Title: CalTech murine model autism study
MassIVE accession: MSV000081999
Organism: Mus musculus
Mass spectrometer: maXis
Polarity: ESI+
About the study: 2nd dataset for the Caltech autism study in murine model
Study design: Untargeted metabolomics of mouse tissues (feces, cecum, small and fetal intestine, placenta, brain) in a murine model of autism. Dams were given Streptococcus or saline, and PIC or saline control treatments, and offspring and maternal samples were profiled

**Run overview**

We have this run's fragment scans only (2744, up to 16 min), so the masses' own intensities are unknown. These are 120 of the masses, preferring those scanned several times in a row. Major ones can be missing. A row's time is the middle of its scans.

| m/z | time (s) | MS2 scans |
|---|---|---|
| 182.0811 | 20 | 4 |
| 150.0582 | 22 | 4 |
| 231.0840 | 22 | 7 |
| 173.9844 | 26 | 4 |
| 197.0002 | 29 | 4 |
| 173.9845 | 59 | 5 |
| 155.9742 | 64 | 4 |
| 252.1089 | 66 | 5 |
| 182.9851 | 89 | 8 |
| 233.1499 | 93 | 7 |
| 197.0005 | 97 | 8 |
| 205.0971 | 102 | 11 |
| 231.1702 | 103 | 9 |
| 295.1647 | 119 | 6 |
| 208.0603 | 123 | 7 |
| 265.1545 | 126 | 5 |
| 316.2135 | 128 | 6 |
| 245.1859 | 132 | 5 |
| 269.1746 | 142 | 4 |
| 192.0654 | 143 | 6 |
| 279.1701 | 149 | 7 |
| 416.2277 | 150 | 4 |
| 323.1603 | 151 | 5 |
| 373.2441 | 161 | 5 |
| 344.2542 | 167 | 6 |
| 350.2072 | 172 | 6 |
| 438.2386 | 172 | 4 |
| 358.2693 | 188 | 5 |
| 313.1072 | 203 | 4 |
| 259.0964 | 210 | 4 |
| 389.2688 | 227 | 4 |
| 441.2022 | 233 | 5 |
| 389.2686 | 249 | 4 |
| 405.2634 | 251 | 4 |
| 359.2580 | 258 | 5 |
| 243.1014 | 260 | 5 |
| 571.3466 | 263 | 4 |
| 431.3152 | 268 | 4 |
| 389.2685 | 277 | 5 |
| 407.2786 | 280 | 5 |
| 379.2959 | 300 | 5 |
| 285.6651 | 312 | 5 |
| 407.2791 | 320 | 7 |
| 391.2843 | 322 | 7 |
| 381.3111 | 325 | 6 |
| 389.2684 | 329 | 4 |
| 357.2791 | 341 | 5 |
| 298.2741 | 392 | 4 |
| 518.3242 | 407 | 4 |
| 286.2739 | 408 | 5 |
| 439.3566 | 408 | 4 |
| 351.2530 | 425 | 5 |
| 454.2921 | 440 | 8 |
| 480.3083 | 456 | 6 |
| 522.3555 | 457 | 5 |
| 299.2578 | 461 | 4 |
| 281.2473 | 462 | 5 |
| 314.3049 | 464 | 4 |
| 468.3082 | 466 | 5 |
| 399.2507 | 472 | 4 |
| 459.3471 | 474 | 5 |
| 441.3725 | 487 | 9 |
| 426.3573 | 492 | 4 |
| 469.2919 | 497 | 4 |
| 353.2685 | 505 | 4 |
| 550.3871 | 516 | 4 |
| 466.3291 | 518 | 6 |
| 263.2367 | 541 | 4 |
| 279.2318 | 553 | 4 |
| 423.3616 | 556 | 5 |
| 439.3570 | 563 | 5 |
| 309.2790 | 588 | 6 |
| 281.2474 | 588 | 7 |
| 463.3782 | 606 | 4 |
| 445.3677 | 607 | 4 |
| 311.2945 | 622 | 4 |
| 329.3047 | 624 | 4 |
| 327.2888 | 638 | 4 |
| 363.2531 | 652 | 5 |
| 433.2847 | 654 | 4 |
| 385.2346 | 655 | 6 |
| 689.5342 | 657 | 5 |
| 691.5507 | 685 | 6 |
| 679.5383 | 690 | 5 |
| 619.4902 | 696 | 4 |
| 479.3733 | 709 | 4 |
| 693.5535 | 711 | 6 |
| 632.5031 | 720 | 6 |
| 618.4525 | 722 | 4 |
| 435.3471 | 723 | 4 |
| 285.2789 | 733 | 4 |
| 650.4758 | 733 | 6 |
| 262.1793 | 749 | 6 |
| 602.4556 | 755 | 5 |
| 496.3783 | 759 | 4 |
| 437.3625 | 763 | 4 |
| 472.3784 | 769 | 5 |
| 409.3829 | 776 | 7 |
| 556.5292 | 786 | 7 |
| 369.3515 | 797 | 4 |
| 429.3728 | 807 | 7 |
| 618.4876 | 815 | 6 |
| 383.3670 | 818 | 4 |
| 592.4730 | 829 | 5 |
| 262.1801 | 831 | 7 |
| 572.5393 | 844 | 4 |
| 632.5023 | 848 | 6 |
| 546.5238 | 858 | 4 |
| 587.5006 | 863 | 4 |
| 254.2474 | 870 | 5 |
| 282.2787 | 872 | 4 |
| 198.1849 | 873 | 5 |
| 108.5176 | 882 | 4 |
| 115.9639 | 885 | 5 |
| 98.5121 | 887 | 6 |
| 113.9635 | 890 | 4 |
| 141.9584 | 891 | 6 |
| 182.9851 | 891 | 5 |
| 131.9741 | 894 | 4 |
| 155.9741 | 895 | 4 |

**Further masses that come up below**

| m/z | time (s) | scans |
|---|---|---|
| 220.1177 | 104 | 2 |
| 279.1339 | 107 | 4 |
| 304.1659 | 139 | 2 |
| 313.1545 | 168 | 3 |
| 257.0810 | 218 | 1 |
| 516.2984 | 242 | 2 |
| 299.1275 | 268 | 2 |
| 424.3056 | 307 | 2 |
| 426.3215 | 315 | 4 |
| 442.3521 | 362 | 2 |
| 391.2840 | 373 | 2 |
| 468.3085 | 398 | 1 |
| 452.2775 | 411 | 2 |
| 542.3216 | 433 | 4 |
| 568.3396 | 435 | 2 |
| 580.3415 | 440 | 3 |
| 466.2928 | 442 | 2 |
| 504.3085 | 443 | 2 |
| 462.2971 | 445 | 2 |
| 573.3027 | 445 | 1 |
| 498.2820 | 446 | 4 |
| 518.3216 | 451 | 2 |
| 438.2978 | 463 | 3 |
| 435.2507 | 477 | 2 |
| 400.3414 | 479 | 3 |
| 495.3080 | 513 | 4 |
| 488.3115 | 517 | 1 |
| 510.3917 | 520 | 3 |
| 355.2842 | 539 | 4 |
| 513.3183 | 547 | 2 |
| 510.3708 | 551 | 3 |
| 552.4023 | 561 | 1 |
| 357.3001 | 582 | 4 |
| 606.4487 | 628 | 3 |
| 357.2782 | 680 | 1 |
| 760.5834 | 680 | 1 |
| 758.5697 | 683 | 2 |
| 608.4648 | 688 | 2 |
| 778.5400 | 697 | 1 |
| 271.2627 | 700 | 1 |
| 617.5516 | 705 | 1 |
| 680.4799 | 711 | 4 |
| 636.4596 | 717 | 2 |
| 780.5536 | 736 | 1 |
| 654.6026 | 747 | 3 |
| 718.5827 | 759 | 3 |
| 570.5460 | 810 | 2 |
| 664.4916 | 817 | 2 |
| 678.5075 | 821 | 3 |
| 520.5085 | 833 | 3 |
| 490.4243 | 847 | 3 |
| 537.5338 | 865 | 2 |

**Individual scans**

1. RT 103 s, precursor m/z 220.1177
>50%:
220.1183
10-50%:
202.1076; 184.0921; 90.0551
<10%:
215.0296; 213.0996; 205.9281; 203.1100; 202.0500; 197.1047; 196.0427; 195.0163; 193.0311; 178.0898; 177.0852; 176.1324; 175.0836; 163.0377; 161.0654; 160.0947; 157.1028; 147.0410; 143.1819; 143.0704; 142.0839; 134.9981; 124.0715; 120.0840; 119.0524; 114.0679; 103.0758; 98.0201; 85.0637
Tentatively pantothenic acid, CC(C)(CO)C(O)C(=O)NCCC(=O)O (C9H17NO5, [M+H]+).

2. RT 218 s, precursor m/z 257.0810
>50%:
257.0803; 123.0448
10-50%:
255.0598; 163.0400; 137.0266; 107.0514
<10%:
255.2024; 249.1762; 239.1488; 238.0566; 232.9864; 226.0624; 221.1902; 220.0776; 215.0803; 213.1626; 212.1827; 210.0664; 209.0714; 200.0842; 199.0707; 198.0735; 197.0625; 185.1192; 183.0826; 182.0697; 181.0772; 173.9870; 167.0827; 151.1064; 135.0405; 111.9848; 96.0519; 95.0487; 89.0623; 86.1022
Tentatively Dihydrodaidzein, O=C1c2ccc(O)cc2OCC1c1ccc(O)cc1 or a related isomer (C15H12O4, [M+H]+).

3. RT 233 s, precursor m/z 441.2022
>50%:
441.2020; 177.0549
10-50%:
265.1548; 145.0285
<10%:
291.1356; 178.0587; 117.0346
[M+H]+ of Diferuloyl putrescine (C24H28N2O6); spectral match. COc1cc(C=CC(=O)NCCCCNC(=O)C=Cc2ccc(O)c(OC)c2)ccc1O. Compound class: Benzenoids > Phenols.
Peaks: 145.0285 C9H5O2+; 177.0549 C10H9O3+ feruloyl acylium; 265.1548 C14H21N2O3+ (*NCCCCNC(=O)C=Cc1ccc(O)c(OC)c1); 441.2020 precursor

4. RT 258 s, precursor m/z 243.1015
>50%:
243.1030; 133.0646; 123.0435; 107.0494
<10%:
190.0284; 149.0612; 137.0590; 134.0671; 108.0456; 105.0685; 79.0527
Putatively Equol (C15H14O3, [M+H]+): Oc1ccc(C2COc3cc(O)ccc3C2)cc1. Class: Phenylpropanoids and polyketides > Isoflavonoids.
Peaks: 107.0494 C7H7O+ hydroxybenzyl; 123.0435 C7H7O2+; 133.0646 C9H9O+; 137.0590 C8H9O2+; 243.1030 precursor

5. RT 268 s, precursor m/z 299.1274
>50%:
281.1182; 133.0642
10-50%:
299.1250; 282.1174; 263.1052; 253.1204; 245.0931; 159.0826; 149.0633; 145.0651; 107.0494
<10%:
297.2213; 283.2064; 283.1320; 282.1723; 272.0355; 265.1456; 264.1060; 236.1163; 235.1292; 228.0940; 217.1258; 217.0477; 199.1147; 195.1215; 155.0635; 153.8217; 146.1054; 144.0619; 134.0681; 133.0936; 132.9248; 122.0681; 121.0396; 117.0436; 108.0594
Tentatively Enterolactone, O=C1OCC(Cc2cccc(O)c2)C1Cc1cccc(O)c1 (C18H18O4, [M+H]+). This scan alone may not settle the call.
Possible structures for C18H18O4 [M+H]+ (probability): 0.53 Enterolactone, O=C1OCC(Cc2cccc(O)c2)C1Cc1cccc(O)c1; 0.47 other
Peaks: 107.0494 C7H7O+; 133.0642 C9H9O+; 145.0651 C10H9O+; 299.1250 precursor

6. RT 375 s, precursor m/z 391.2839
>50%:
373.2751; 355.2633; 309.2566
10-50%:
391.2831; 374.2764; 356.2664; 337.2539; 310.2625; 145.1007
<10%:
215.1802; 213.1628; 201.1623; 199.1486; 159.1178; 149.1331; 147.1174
C24H38O4, seen as [M+H]+. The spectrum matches 12-Ketolithocholic acid, CC(CCC(=O)O)C1CCC2C3CCC4CC(O)CCC4(C)C3CC(=O)C12C (MSI level 2).
Peaks: 145.1007 C11H13+; 149.1331 C11H17+; 199.1486 C15H19+; 213.1628 C16H21+; 309.2566 C23H33+; 355.2633 C24H35O2+ (loss of 2 H2O); 391.2831 precursor

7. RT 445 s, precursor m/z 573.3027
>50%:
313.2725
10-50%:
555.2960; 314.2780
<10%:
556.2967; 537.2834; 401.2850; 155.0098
A weak lead: LPI 16:0, C25H49O12P, [M+H]+. This scan alone may not settle the call.
Peaks: 155.0098 C3H8O5P+; 313.2725 C19H37O3+; 537.2834 C25H46O10P+ (loss of 2 H2O)

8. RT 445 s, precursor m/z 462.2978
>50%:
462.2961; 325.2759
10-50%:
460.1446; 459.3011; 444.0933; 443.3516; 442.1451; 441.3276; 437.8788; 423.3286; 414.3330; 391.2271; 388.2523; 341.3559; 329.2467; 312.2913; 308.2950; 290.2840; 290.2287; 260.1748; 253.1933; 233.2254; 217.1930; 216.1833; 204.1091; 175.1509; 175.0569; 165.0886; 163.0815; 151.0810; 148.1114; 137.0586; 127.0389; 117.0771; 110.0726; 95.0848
A weak lead: FA 20:4 amide of dopamine, C28H41NO3, [M+Na]+.

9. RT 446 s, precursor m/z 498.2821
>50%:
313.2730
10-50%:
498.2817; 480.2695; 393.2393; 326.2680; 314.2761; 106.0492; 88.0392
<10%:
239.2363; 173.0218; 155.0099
Likely the lipid LPS 16:0 (C22H44NO9P, [M+H]+).
Peaks: 88.0392 C3H6NO2+; 106.0492 C3H8NO3+; 155.0099 C3H8O5P+; 173.0218 C3H10O6P+; 239.2363 C16H31O+; 313.2730 C19H37O3+; 326.2680 C19H36NO3+; 393.2393 C19H38O6P+; 498.2817 precursor

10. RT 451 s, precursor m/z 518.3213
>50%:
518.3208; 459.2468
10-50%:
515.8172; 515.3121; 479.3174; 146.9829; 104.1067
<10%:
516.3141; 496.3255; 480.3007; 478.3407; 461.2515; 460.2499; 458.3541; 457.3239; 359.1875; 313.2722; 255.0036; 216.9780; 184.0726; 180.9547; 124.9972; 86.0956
Likely the lipid LPC 16:0 (C24H50NO7P, [M+Na]+).
Peaks: 86.0956 C5H12N+; 104.1067 C5H14NO+; 459.2468 C21H41NaO7P+ (loss of C3H9N); 518.3208 precursor

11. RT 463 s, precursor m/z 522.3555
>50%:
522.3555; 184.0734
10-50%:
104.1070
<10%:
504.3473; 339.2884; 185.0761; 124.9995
Level 3: LPC 18:1 | C26H52NO7P | [M+H]+.
Peaks: 104.1070 C5H14NO+; 124.9995 C2H6O4P+; 184.0734 C5H15NO4P+; 339.2884 C21H39O3+

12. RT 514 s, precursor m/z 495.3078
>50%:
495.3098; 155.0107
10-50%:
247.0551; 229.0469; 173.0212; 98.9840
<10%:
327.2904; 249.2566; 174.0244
Likely the lipid LPG O-18:2 (C24H47O8P, [M+H]+).
Peaks: 98.9840 H4O4P+; 155.0107 C3H8O5P+; 173.0212 C3H10O6P+; 229.0469 C6H14O7P+; 249.2566 C18H33+; 495.3098 precursor

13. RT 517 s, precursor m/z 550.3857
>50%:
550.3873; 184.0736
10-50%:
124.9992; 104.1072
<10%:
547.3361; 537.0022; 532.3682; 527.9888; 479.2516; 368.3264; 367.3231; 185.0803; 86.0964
Level 3: LPC 20:1 | C28H56NO7P | [M+H]+. The chain is known only by its carbons and double bonds.
Peaks: 86.0964 C5H12N+; 104.1072 C5H14NO+; 124.9992 C2H6O4P+; 184.0736 C5H15NO4P+; 185.0803 C9H13O4+; 550.3873 precursor

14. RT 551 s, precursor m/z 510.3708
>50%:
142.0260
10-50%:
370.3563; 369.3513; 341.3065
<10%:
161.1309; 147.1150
[M+H]+ of C29H52NO4P; probably CC(C)CCCC(C)C1CCC2C3CC=C4CC(OP(=O)(O)OCCN)CCC4(C)C3CCC12C or a near isomer. Likely class: Steroids and steroid derivatives.
Possible structures for C29H52NO4P [M+H]+ (probability): 0.35 CC(C)CCCC(C)C1CCC2C3CC=C4CC(OP(=O)(O)OCCN)CCC4(C)C3CCC12C; 0.65 other
Peaks: 142.0260 C2H9NO4P+; 341.3065 C24H39N+•; 369.3513 C27H45+

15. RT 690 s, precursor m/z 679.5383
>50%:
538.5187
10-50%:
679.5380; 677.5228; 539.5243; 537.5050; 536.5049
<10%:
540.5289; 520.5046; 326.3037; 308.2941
[M+H]+ of PE-Cer 34:0;O3, C36H75N2O7P.
Peaks: 308.2941 C20H38NO+; 536.5049 C34H66NO3+; 538.5187 C34H68NO3+; 679.5380 precursor

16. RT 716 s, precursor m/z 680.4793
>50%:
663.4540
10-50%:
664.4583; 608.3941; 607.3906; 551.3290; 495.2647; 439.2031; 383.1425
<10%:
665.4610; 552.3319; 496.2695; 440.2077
[M+NH4]+ of C42H63O4P; probably Tris(2,4-di-tert-butylphenyl)phosphate, CC(C)(C)c1ccc(OP(=O)(Oc2ccc(C(C)(C)C)cc2C(C)(C)C)Oc2ccc(C(C)(C)C)cc2C(C)(C)C)c(C(C)(C)C)c1 or a near isomer. Likely class: Organic phosphoric acids and derivatives.
Possible structures for C42H63O4P [M+NH4]+ (probability): 0.39 Tris(2,4-di-tert-butylphenyl)phosphate, CC(C)(C)c1ccc(OP(=O)(Oc2ccc(C(C)(C)C)cc2C(C)(C)C)Oc2ccc(C(C)(C)C)cc2C(C)(C)C)c(C(C)(C)C)c1; 0.61 other
Peaks: 439.2031 C26H32O4P+; 495.2647 C30H40O4P+; 551.3290 C34H48O4P+; 607.3906 C38H56O4P+ (loss of C4H11N); 663.4540 C42H64O4P+ (loss of NH3)

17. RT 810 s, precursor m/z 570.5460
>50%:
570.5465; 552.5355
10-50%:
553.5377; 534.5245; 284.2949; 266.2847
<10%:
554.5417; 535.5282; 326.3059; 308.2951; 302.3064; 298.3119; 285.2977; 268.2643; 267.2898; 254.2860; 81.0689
A weak lead: Cer 35:0;O3, C35H71NO4, [M+H]+.
Peaks: 81.0689 C6H9+; 266.2847 C18H36N+; 284.2949 C18H38NO+; 308.2951 C20H38NO+; 326.3059 C20H40NO2+; 534.5245 C35H68NO2+ (loss of 2 H2O); 552.5355 C35H70NO3+ (loss of H2O); 570.5465 precursor

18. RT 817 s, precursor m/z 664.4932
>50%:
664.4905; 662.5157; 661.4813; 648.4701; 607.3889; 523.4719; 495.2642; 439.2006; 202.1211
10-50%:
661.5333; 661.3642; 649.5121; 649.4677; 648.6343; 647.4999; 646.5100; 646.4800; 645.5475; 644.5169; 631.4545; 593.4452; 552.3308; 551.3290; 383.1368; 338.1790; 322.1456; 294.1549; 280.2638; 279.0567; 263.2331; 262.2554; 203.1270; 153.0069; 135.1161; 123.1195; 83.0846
[M+H]+ of PE 30:0, C35H70NO8P (rule-based lipid annotation). Only the total of carbons and double bonds is known.
Peaks: 83.0846 C6H11+; 135.1161 C10H15+; 280.2638 C18H34NO+; 523.4719 C33H63O4+; 646.4800 C35H69NO7P+ (loss of H2O); 664.4905 precursor

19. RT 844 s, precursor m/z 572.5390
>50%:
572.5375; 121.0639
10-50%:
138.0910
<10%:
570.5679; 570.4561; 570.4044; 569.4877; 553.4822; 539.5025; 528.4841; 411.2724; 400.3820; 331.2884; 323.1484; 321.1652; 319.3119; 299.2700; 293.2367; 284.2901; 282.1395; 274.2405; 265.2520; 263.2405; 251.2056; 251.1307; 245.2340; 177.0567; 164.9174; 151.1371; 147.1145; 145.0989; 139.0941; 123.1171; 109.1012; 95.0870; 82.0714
[M+H]+ of C38H69NO2; probably N-[2-(4-hydroxyphenyl)ethyl]triacontanamide, CCCCCCCCCCCCCCCCCCCCCCCCCCCCCC(=O)NCCc1ccc(O)cc1 or a near isomer. Likely class: Phenols.
Possible structures for C38H69NO2 [M+H]+ (probability): 0.20 N-[2-(4-hydroxyphenyl)ethyl]triacontanamide, CCCCCCCCCCCCCCCCCCCCCCCCCCCCCC(=O)NCCc1ccc(O)cc1; 0.80 other
Peaks: 109.1012 C8H13+; 121.0639 C8H9O+; 123.1171 C9H15+; 138.0910 C8H12NO+; 265.2520 C18H33O+; 572.5375 precursor

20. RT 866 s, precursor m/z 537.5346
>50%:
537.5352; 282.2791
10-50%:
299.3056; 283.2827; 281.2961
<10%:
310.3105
Tentatively N-[2-(hexadecanoylamino)ethyl]hexadecanamide, CCCCCCCCCCCCCCCC(=O)NCCNC(=O)CCCCCCCCCCCCCCC or a related isomer (C34H68N2O2, [M+H]+). Likely class: Fatty Acyls.
Possible structures for C34H68N2O2 [M+H]+ (probability): 0.40 N-[2-(hexadecanoylamino)ethyl]hexadecanamide, CCCCCCCCCCCCCCCC(=O)NCCNC(=O)CCCCCCCCCCCCCCC; 0.60 other
Peaks: 282.2791 C18H36NO+; 299.3056 C18H39N2O+; 310.3105 C20H40NO+; 537.5352 precursor

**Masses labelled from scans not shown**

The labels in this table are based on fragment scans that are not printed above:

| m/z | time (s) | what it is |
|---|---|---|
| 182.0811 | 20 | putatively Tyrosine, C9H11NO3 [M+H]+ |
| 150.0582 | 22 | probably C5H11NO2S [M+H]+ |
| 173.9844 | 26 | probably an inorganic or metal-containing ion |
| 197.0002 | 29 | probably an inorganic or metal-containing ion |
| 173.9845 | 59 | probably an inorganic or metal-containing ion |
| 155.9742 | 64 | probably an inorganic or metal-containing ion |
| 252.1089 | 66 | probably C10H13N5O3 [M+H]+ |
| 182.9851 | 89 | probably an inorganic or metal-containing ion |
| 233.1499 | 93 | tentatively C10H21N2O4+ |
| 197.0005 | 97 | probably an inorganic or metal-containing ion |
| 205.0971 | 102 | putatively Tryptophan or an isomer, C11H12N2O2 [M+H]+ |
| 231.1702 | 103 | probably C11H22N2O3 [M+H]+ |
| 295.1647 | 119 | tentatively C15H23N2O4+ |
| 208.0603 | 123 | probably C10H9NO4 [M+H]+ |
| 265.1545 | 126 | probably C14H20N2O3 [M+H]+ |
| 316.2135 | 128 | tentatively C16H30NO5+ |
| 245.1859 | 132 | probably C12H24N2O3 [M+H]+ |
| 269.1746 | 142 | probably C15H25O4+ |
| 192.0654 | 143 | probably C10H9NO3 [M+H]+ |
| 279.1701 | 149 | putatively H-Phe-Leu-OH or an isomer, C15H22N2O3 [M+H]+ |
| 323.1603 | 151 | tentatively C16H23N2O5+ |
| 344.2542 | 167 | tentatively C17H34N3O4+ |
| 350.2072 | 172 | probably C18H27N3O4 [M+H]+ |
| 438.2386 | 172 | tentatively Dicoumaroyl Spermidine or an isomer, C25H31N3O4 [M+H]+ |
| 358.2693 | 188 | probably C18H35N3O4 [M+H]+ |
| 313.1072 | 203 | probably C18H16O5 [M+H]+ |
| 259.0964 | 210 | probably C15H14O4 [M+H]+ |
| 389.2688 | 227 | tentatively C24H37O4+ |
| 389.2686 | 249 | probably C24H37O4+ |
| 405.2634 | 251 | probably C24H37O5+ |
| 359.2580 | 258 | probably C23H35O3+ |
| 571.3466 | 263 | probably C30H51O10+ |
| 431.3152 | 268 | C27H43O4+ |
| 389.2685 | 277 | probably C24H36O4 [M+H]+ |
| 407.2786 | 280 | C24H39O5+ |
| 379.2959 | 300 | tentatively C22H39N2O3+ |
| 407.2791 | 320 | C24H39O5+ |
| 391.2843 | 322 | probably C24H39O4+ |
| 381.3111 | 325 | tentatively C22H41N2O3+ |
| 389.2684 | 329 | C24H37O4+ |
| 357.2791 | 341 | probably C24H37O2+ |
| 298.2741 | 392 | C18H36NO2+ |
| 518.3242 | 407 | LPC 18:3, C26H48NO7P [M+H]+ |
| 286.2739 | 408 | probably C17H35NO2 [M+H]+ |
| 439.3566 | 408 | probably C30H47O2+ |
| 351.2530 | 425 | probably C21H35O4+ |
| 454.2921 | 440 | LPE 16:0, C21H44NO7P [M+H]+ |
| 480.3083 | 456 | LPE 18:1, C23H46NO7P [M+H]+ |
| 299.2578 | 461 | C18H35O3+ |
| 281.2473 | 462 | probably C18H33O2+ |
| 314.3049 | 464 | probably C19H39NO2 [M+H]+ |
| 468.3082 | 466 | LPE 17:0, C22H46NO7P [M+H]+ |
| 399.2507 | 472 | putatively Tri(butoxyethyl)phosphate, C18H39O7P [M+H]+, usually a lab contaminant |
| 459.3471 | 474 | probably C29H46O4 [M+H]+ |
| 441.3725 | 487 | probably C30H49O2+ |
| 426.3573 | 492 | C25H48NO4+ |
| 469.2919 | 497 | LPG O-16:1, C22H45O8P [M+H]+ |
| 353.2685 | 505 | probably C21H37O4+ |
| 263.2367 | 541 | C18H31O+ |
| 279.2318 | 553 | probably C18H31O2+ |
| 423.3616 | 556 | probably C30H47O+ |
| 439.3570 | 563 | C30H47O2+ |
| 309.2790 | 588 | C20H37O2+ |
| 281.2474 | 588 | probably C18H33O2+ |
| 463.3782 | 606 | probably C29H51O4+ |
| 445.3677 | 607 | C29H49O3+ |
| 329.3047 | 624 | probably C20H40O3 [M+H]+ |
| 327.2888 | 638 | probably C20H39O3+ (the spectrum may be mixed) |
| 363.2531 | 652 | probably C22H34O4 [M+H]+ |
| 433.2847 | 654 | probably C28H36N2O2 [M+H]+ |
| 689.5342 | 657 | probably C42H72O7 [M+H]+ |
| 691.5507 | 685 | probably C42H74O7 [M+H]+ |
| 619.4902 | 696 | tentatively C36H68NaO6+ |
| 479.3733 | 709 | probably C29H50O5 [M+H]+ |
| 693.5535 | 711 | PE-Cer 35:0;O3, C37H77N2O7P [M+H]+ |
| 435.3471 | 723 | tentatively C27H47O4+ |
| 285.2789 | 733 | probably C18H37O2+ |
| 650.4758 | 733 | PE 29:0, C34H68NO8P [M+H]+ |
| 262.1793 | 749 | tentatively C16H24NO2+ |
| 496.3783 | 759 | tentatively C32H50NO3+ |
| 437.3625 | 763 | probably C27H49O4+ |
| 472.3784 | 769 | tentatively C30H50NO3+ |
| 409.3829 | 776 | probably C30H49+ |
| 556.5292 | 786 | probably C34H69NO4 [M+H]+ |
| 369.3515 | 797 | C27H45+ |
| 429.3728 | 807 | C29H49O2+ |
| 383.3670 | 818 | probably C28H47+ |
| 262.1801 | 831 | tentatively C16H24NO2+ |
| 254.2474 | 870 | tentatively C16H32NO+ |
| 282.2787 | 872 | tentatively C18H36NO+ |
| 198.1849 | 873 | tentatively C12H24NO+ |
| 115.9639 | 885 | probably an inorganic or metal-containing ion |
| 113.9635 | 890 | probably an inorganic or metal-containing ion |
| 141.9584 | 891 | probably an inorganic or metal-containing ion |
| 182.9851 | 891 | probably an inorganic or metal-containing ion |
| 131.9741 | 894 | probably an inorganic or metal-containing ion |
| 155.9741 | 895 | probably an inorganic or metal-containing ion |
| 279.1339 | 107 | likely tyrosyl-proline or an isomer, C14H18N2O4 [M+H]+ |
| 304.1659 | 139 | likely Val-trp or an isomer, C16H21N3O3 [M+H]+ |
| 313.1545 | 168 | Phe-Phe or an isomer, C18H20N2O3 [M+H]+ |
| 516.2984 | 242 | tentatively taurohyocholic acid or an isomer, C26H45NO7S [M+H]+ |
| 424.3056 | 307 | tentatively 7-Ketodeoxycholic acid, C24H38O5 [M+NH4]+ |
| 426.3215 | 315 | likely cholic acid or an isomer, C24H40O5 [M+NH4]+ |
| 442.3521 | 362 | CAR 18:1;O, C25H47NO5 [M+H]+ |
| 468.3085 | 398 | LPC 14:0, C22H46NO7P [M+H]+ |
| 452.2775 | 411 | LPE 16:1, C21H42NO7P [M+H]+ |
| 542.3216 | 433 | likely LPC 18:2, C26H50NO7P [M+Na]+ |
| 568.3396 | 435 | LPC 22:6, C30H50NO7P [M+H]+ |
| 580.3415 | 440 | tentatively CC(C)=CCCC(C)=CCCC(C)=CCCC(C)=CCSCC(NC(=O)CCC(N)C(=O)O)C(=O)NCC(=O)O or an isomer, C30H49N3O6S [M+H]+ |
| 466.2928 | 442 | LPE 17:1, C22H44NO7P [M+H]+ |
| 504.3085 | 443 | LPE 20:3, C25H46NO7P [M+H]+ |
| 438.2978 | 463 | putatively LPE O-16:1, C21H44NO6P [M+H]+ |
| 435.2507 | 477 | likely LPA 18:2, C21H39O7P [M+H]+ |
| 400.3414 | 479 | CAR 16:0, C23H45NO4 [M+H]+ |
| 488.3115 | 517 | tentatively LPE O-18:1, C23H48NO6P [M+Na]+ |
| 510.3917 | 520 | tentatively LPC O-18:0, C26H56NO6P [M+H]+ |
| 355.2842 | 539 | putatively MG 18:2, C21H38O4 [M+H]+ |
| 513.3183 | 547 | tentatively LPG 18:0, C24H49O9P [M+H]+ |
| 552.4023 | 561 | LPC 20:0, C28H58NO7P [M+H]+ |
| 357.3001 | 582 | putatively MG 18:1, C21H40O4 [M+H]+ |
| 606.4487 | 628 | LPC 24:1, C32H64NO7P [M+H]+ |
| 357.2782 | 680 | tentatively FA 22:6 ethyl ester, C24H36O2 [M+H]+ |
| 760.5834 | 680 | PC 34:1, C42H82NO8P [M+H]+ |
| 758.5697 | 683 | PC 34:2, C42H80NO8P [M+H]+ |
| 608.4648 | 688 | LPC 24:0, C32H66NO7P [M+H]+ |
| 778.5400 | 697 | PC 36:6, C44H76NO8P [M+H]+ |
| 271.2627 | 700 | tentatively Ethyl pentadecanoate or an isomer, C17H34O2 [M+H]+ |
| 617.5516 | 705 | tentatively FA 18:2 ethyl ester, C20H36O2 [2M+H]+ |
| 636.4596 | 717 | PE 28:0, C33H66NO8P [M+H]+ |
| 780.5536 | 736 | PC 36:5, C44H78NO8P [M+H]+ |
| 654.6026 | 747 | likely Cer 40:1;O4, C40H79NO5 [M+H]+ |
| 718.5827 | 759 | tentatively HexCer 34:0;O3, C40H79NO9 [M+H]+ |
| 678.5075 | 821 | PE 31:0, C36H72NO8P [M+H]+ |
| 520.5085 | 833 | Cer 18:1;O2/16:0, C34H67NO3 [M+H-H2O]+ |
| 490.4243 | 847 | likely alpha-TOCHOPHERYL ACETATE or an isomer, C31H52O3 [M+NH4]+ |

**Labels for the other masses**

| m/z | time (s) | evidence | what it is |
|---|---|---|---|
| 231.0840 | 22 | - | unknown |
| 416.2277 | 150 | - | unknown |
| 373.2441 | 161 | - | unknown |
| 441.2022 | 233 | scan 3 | putatively Diferuloyl putrescine, C24H28N2O6 [M+H]+ |
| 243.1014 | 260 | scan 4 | putatively Equol, C15H14O3 [M+H]+ |
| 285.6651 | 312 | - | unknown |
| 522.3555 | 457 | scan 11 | LPC 18:1, C26H52NO7P [M+H]+ |
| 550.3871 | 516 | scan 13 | LPC 20:1, C28H56NO7P [M+H]+ |
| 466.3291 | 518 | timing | probably [M+H]+ of the molecule that gives 488.3115 (tentatively LPE O-18:1) |
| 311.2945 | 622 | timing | probably [M+H-H2O]+ of the molecule that gives 329.3047 (C20H40O3) |
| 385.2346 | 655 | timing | probably [M+Na]+ of the molecule that gives 363.2531 (C22H34O4) |
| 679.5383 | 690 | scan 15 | PE-Cer 34:0;O3, C36H75N2O7P [M+H]+ |
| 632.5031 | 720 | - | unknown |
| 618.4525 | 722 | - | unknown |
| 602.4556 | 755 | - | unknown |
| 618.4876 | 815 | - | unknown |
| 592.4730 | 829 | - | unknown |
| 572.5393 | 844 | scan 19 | likely N-[2-(4-hydroxyphenyl)ethyl]triacontanamide or an isomer, C38H69NO2 [M+H]+ |
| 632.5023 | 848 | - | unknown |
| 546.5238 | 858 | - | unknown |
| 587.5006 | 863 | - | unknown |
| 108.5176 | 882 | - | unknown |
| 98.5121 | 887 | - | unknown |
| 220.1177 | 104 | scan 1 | tentatively pantothenic acid, C9H17NO5 [M+H]+ |
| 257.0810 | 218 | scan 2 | tentatively Dihydrodaidzein or an isomer, C15H12O4 [M+H]+ |
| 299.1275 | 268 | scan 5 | tentatively Enterolactone, C18H18O4 [M+H]+ |
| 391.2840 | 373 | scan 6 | putatively 12-Ketolithocholic acid, C24H38O4 [M+H]+ |
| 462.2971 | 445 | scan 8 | tentatively FA 20:4 amide of dopamine, C28H41NO3 [M+Na]+ |
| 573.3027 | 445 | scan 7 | tentatively LPI 16:0, C25H49O12P [M+H]+ |
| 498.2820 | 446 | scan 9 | likely LPS 16:0, C22H44NO9P [M+H]+ |
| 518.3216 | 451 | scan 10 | likely LPC 16:0, C24H50NO7P [M+Na]+ |
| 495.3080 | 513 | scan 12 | likely LPG O-18:2, C24H47O8P [M+H]+ |
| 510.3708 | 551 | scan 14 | likely CC(C)CCCC(C)C1CCC2C3CC=C4CC(OP(=O)(O)OCCN)CCC4(C)C3CCC12C or an isomer, C29H52NO4P [M+H]+ |
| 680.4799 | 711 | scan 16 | likely Tris(2,4-di-tert-butylphenyl)phosphate or an isomer, C42H63O4P [M+NH4]+, usually a lab contaminant |
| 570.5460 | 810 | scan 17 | tentatively Cer 35:0;O3, C35H71NO4 [M+H]+ |
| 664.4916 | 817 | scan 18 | PE 30:0, C35H70NO8P [M+H]+ |
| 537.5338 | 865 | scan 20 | tentatively N-[2-(hexadecanoylamino)ethyl]hexadecanamide or an isomer, C34H68N2O2 [M+H]+, usually a lab contaminant |

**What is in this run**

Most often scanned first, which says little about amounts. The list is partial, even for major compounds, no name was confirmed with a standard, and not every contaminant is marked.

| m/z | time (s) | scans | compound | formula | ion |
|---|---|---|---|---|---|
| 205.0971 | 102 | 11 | putatively Tryptophan or an isomer | C11H12N2O2 | [M+H]+ |
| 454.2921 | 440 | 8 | LPE 16:0 | C21H44NO7P | [M+H]+ |
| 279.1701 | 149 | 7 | putatively H-Phe-Leu-OH or an isomer | C15H22N2O3 | [M+H]+ |
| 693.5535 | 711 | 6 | PE-Cer 35:0;O3 | C37H77N2O7P | [M+H]+ |
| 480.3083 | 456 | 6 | LPE 18:1 | C23H46NO7P | [M+H]+ |
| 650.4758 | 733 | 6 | PE 29:0 | C34H68NO8P | [M+H]+ |
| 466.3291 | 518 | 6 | tentatively LPE O-18:1 | C23H48NO6P | probably [M+H]+ |
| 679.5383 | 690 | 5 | PE-Cer 34:0;O3 | C36H75N2O7P | [M+H]+ |
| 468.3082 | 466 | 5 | LPE 17:0 | C22H46NO7P | [M+H]+ |
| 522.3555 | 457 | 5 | LPC 18:1 | C26H52NO7P | [M+H]+ |
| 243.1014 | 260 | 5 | putatively Equol | C15H14O3 | [M+H]+ |
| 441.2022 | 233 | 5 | putatively Diferuloyl putrescine | C24H28N2O6 | [M+H]+ |
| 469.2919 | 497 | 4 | LPG O-16:1 | C22H45O8P | [M+H]+ |
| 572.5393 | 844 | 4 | likely N-[2-(4-hydroxyphenyl)ethyl]triacontanamide or an isomer | C38H69NO2 | [M+H]+ |
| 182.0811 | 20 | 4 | putatively Tyrosine | C9H11NO3 | [M+H]+ |
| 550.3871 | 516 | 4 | LPC 20:1 | C28H56NO7P | [M+H]+ |
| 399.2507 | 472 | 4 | putatively Tri(butoxyethyl)phosphate, usually a lab contaminant | C18H39O7P | [M+H]+ |
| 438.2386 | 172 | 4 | tentatively Dicoumaroyl Spermidine or an isomer | C25H31N3O4 | [M+H]+ |
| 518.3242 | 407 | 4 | LPC 18:3 | C26H48NO7P | [M+H]+ |
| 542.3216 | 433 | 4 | likely LPC 18:2 | C26H50NO7P | [M+Na]+ |
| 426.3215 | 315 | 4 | likely cholic acid or an isomer | C24H40O5 | [M+NH4]+ |
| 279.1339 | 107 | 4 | likely tyrosyl-proline or an isomer | C14H18N2O4 | [M+H]+ |
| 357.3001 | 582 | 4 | putatively MG 18:1 | C21H40O4 | [M+H]+ |
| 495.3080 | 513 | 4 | likely LPG O-18:2 | C24H47O8P | [M+H]+ |
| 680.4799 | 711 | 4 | likely Tris(2,4-di-tert-butylphenyl)phosphate or an isomer, usually a lab contaminant | C42H63O4P | [M+NH4]+ |
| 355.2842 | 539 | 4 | putatively MG 18:2 | C21H38O4 | [M+H]+ |
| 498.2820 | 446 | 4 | likely LPS 16:0 | C22H44NO9P | [M+H]+ |
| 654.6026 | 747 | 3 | likely Cer 40:1;O4 | C40H79NO5 | [M+H]+ |
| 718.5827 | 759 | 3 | tentatively HexCer 34:0;O3 | C40H79NO9 | [M+H]+ |
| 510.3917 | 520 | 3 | tentatively LPC O-18:0 | C26H56NO6P | [M+H]+ |
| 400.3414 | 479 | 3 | CAR 16:0 | C23H45NO4 | [M+H]+ |
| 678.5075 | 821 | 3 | PE 31:0 | C36H72NO8P | [M+H]+ |
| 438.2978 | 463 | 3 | putatively LPE O-16:1 | C21H44NO6P | [M+H]+ |
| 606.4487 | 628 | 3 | LPC 24:1 | C32H64NO7P | [M+H]+ |
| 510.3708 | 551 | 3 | likely CC(C)CCCC(C)C1CCC2C3CC=C4CC(OP(=O)(O)OCCN)CCC4(C)C3CCC12C or an isomer | C29H52NO4P | [M+H]+ |
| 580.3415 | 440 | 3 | tentatively CC(C)=CCCC(C)=CCCC(C)=CCCC(C)=CCSCC(NC(=O)CCC(N)C(=O)O)C(=O)NCC(=O)O or an isomer | C30H49N3O6S | [M+H]+ |
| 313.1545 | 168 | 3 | Phe-Phe or an isomer | C18H20N2O3 | [M+H]+ |
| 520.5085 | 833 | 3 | Cer 18:1;O2/16:0 | C34H67NO3 | [M+H-H2O]+ |
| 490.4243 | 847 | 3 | likely alpha-TOCHOPHERYL ACETATE or an isomer | C31H52O3 | [M+NH4]+ |
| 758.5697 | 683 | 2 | PC 34:2 | C42H80NO8P | [M+H]+ |
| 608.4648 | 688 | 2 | LPC 24:0 | C32H66NO7P | [M+H]+ |
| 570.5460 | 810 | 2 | tentatively Cer 35:0;O3 | C35H71NO4 | [M+H]+ |
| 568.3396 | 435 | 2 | LPC 22:6 | C30H50NO7P | [M+H]+ |
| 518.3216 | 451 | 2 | likely LPC 16:0 | C24H50NO7P | [M+Na]+ |
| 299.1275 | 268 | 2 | tentatively Enterolactone | C18H18O4 | [M+H]+ |
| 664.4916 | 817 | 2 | PE 30:0 | C35H70NO8P | [M+H]+ |
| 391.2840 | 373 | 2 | putatively 12-Ketolithocholic acid | C24H38O4 | [M+H]+ |
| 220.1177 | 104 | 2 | tentatively pantothenic acid | C9H17NO5 | [M+H]+ |
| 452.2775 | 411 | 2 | LPE 16:1 | C21H42NO7P | [M+H]+ |
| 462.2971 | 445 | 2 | tentatively FA 20:4 amide of dopamine | C28H41NO3 | [M+Na]+ |
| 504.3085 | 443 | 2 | LPE 20:3 | C25H46NO7P | [M+H]+ |
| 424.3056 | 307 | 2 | tentatively 7-Ketodeoxycholic acid | C24H38O5 | [M+NH4]+ |
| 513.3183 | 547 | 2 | tentatively LPG 18:0 | C24H49O9P | [M+H]+ |
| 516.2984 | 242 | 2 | tentatively taurohyocholic acid or an isomer | C26H45NO7S | [M+H]+ |
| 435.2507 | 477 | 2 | likely LPA 18:2 | C21H39O7P | [M+H]+ |
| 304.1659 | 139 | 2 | likely Val-trp or an isomer | C16H21N3O3 | [M+H]+ |
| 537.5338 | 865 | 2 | tentatively N-[2-(hexadecanoylamino)ethyl]hexadecanamide or an isomer, usually a lab contaminant | C34H68N2O2 | [M+H]+ |
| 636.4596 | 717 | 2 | PE 28:0 | C33H66NO8P | [M+H]+ |
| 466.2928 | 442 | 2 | LPE 17:1 | C22H44NO7P | [M+H]+ |
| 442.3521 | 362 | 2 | CAR 18:1;O | C25H47NO5 | [M+H]+ |
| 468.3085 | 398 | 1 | LPC 14:0 | C22H46NO7P | [M+H]+ |
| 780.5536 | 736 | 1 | PC 36:5 | C44H78NO8P | [M+H]+ |
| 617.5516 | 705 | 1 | tentatively FA 18:2 ethyl ester | C20H36O2 | [2M+H]+ |
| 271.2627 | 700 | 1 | tentatively Ethyl pentadecanoate or an isomer | C17H34O2 | [M+H]+ |
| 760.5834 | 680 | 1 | PC 34:1 | C42H82NO8P | [M+H]+ |
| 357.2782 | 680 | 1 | tentatively FA 22:6 ethyl ester | C24H36O2 | [M+H]+ |
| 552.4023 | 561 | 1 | LPC 20:0 | C28H58NO7P | [M+H]+ |
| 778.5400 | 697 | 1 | PC 36:6 | C44H76NO8P | [M+H]+ |
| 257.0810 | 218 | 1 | tentatively Dihydrodaidzein or an isomer | C15H12O4 | [M+H]+ |
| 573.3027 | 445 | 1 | tentatively LPI 16:0 | C25H49O12P | [M+H]+ |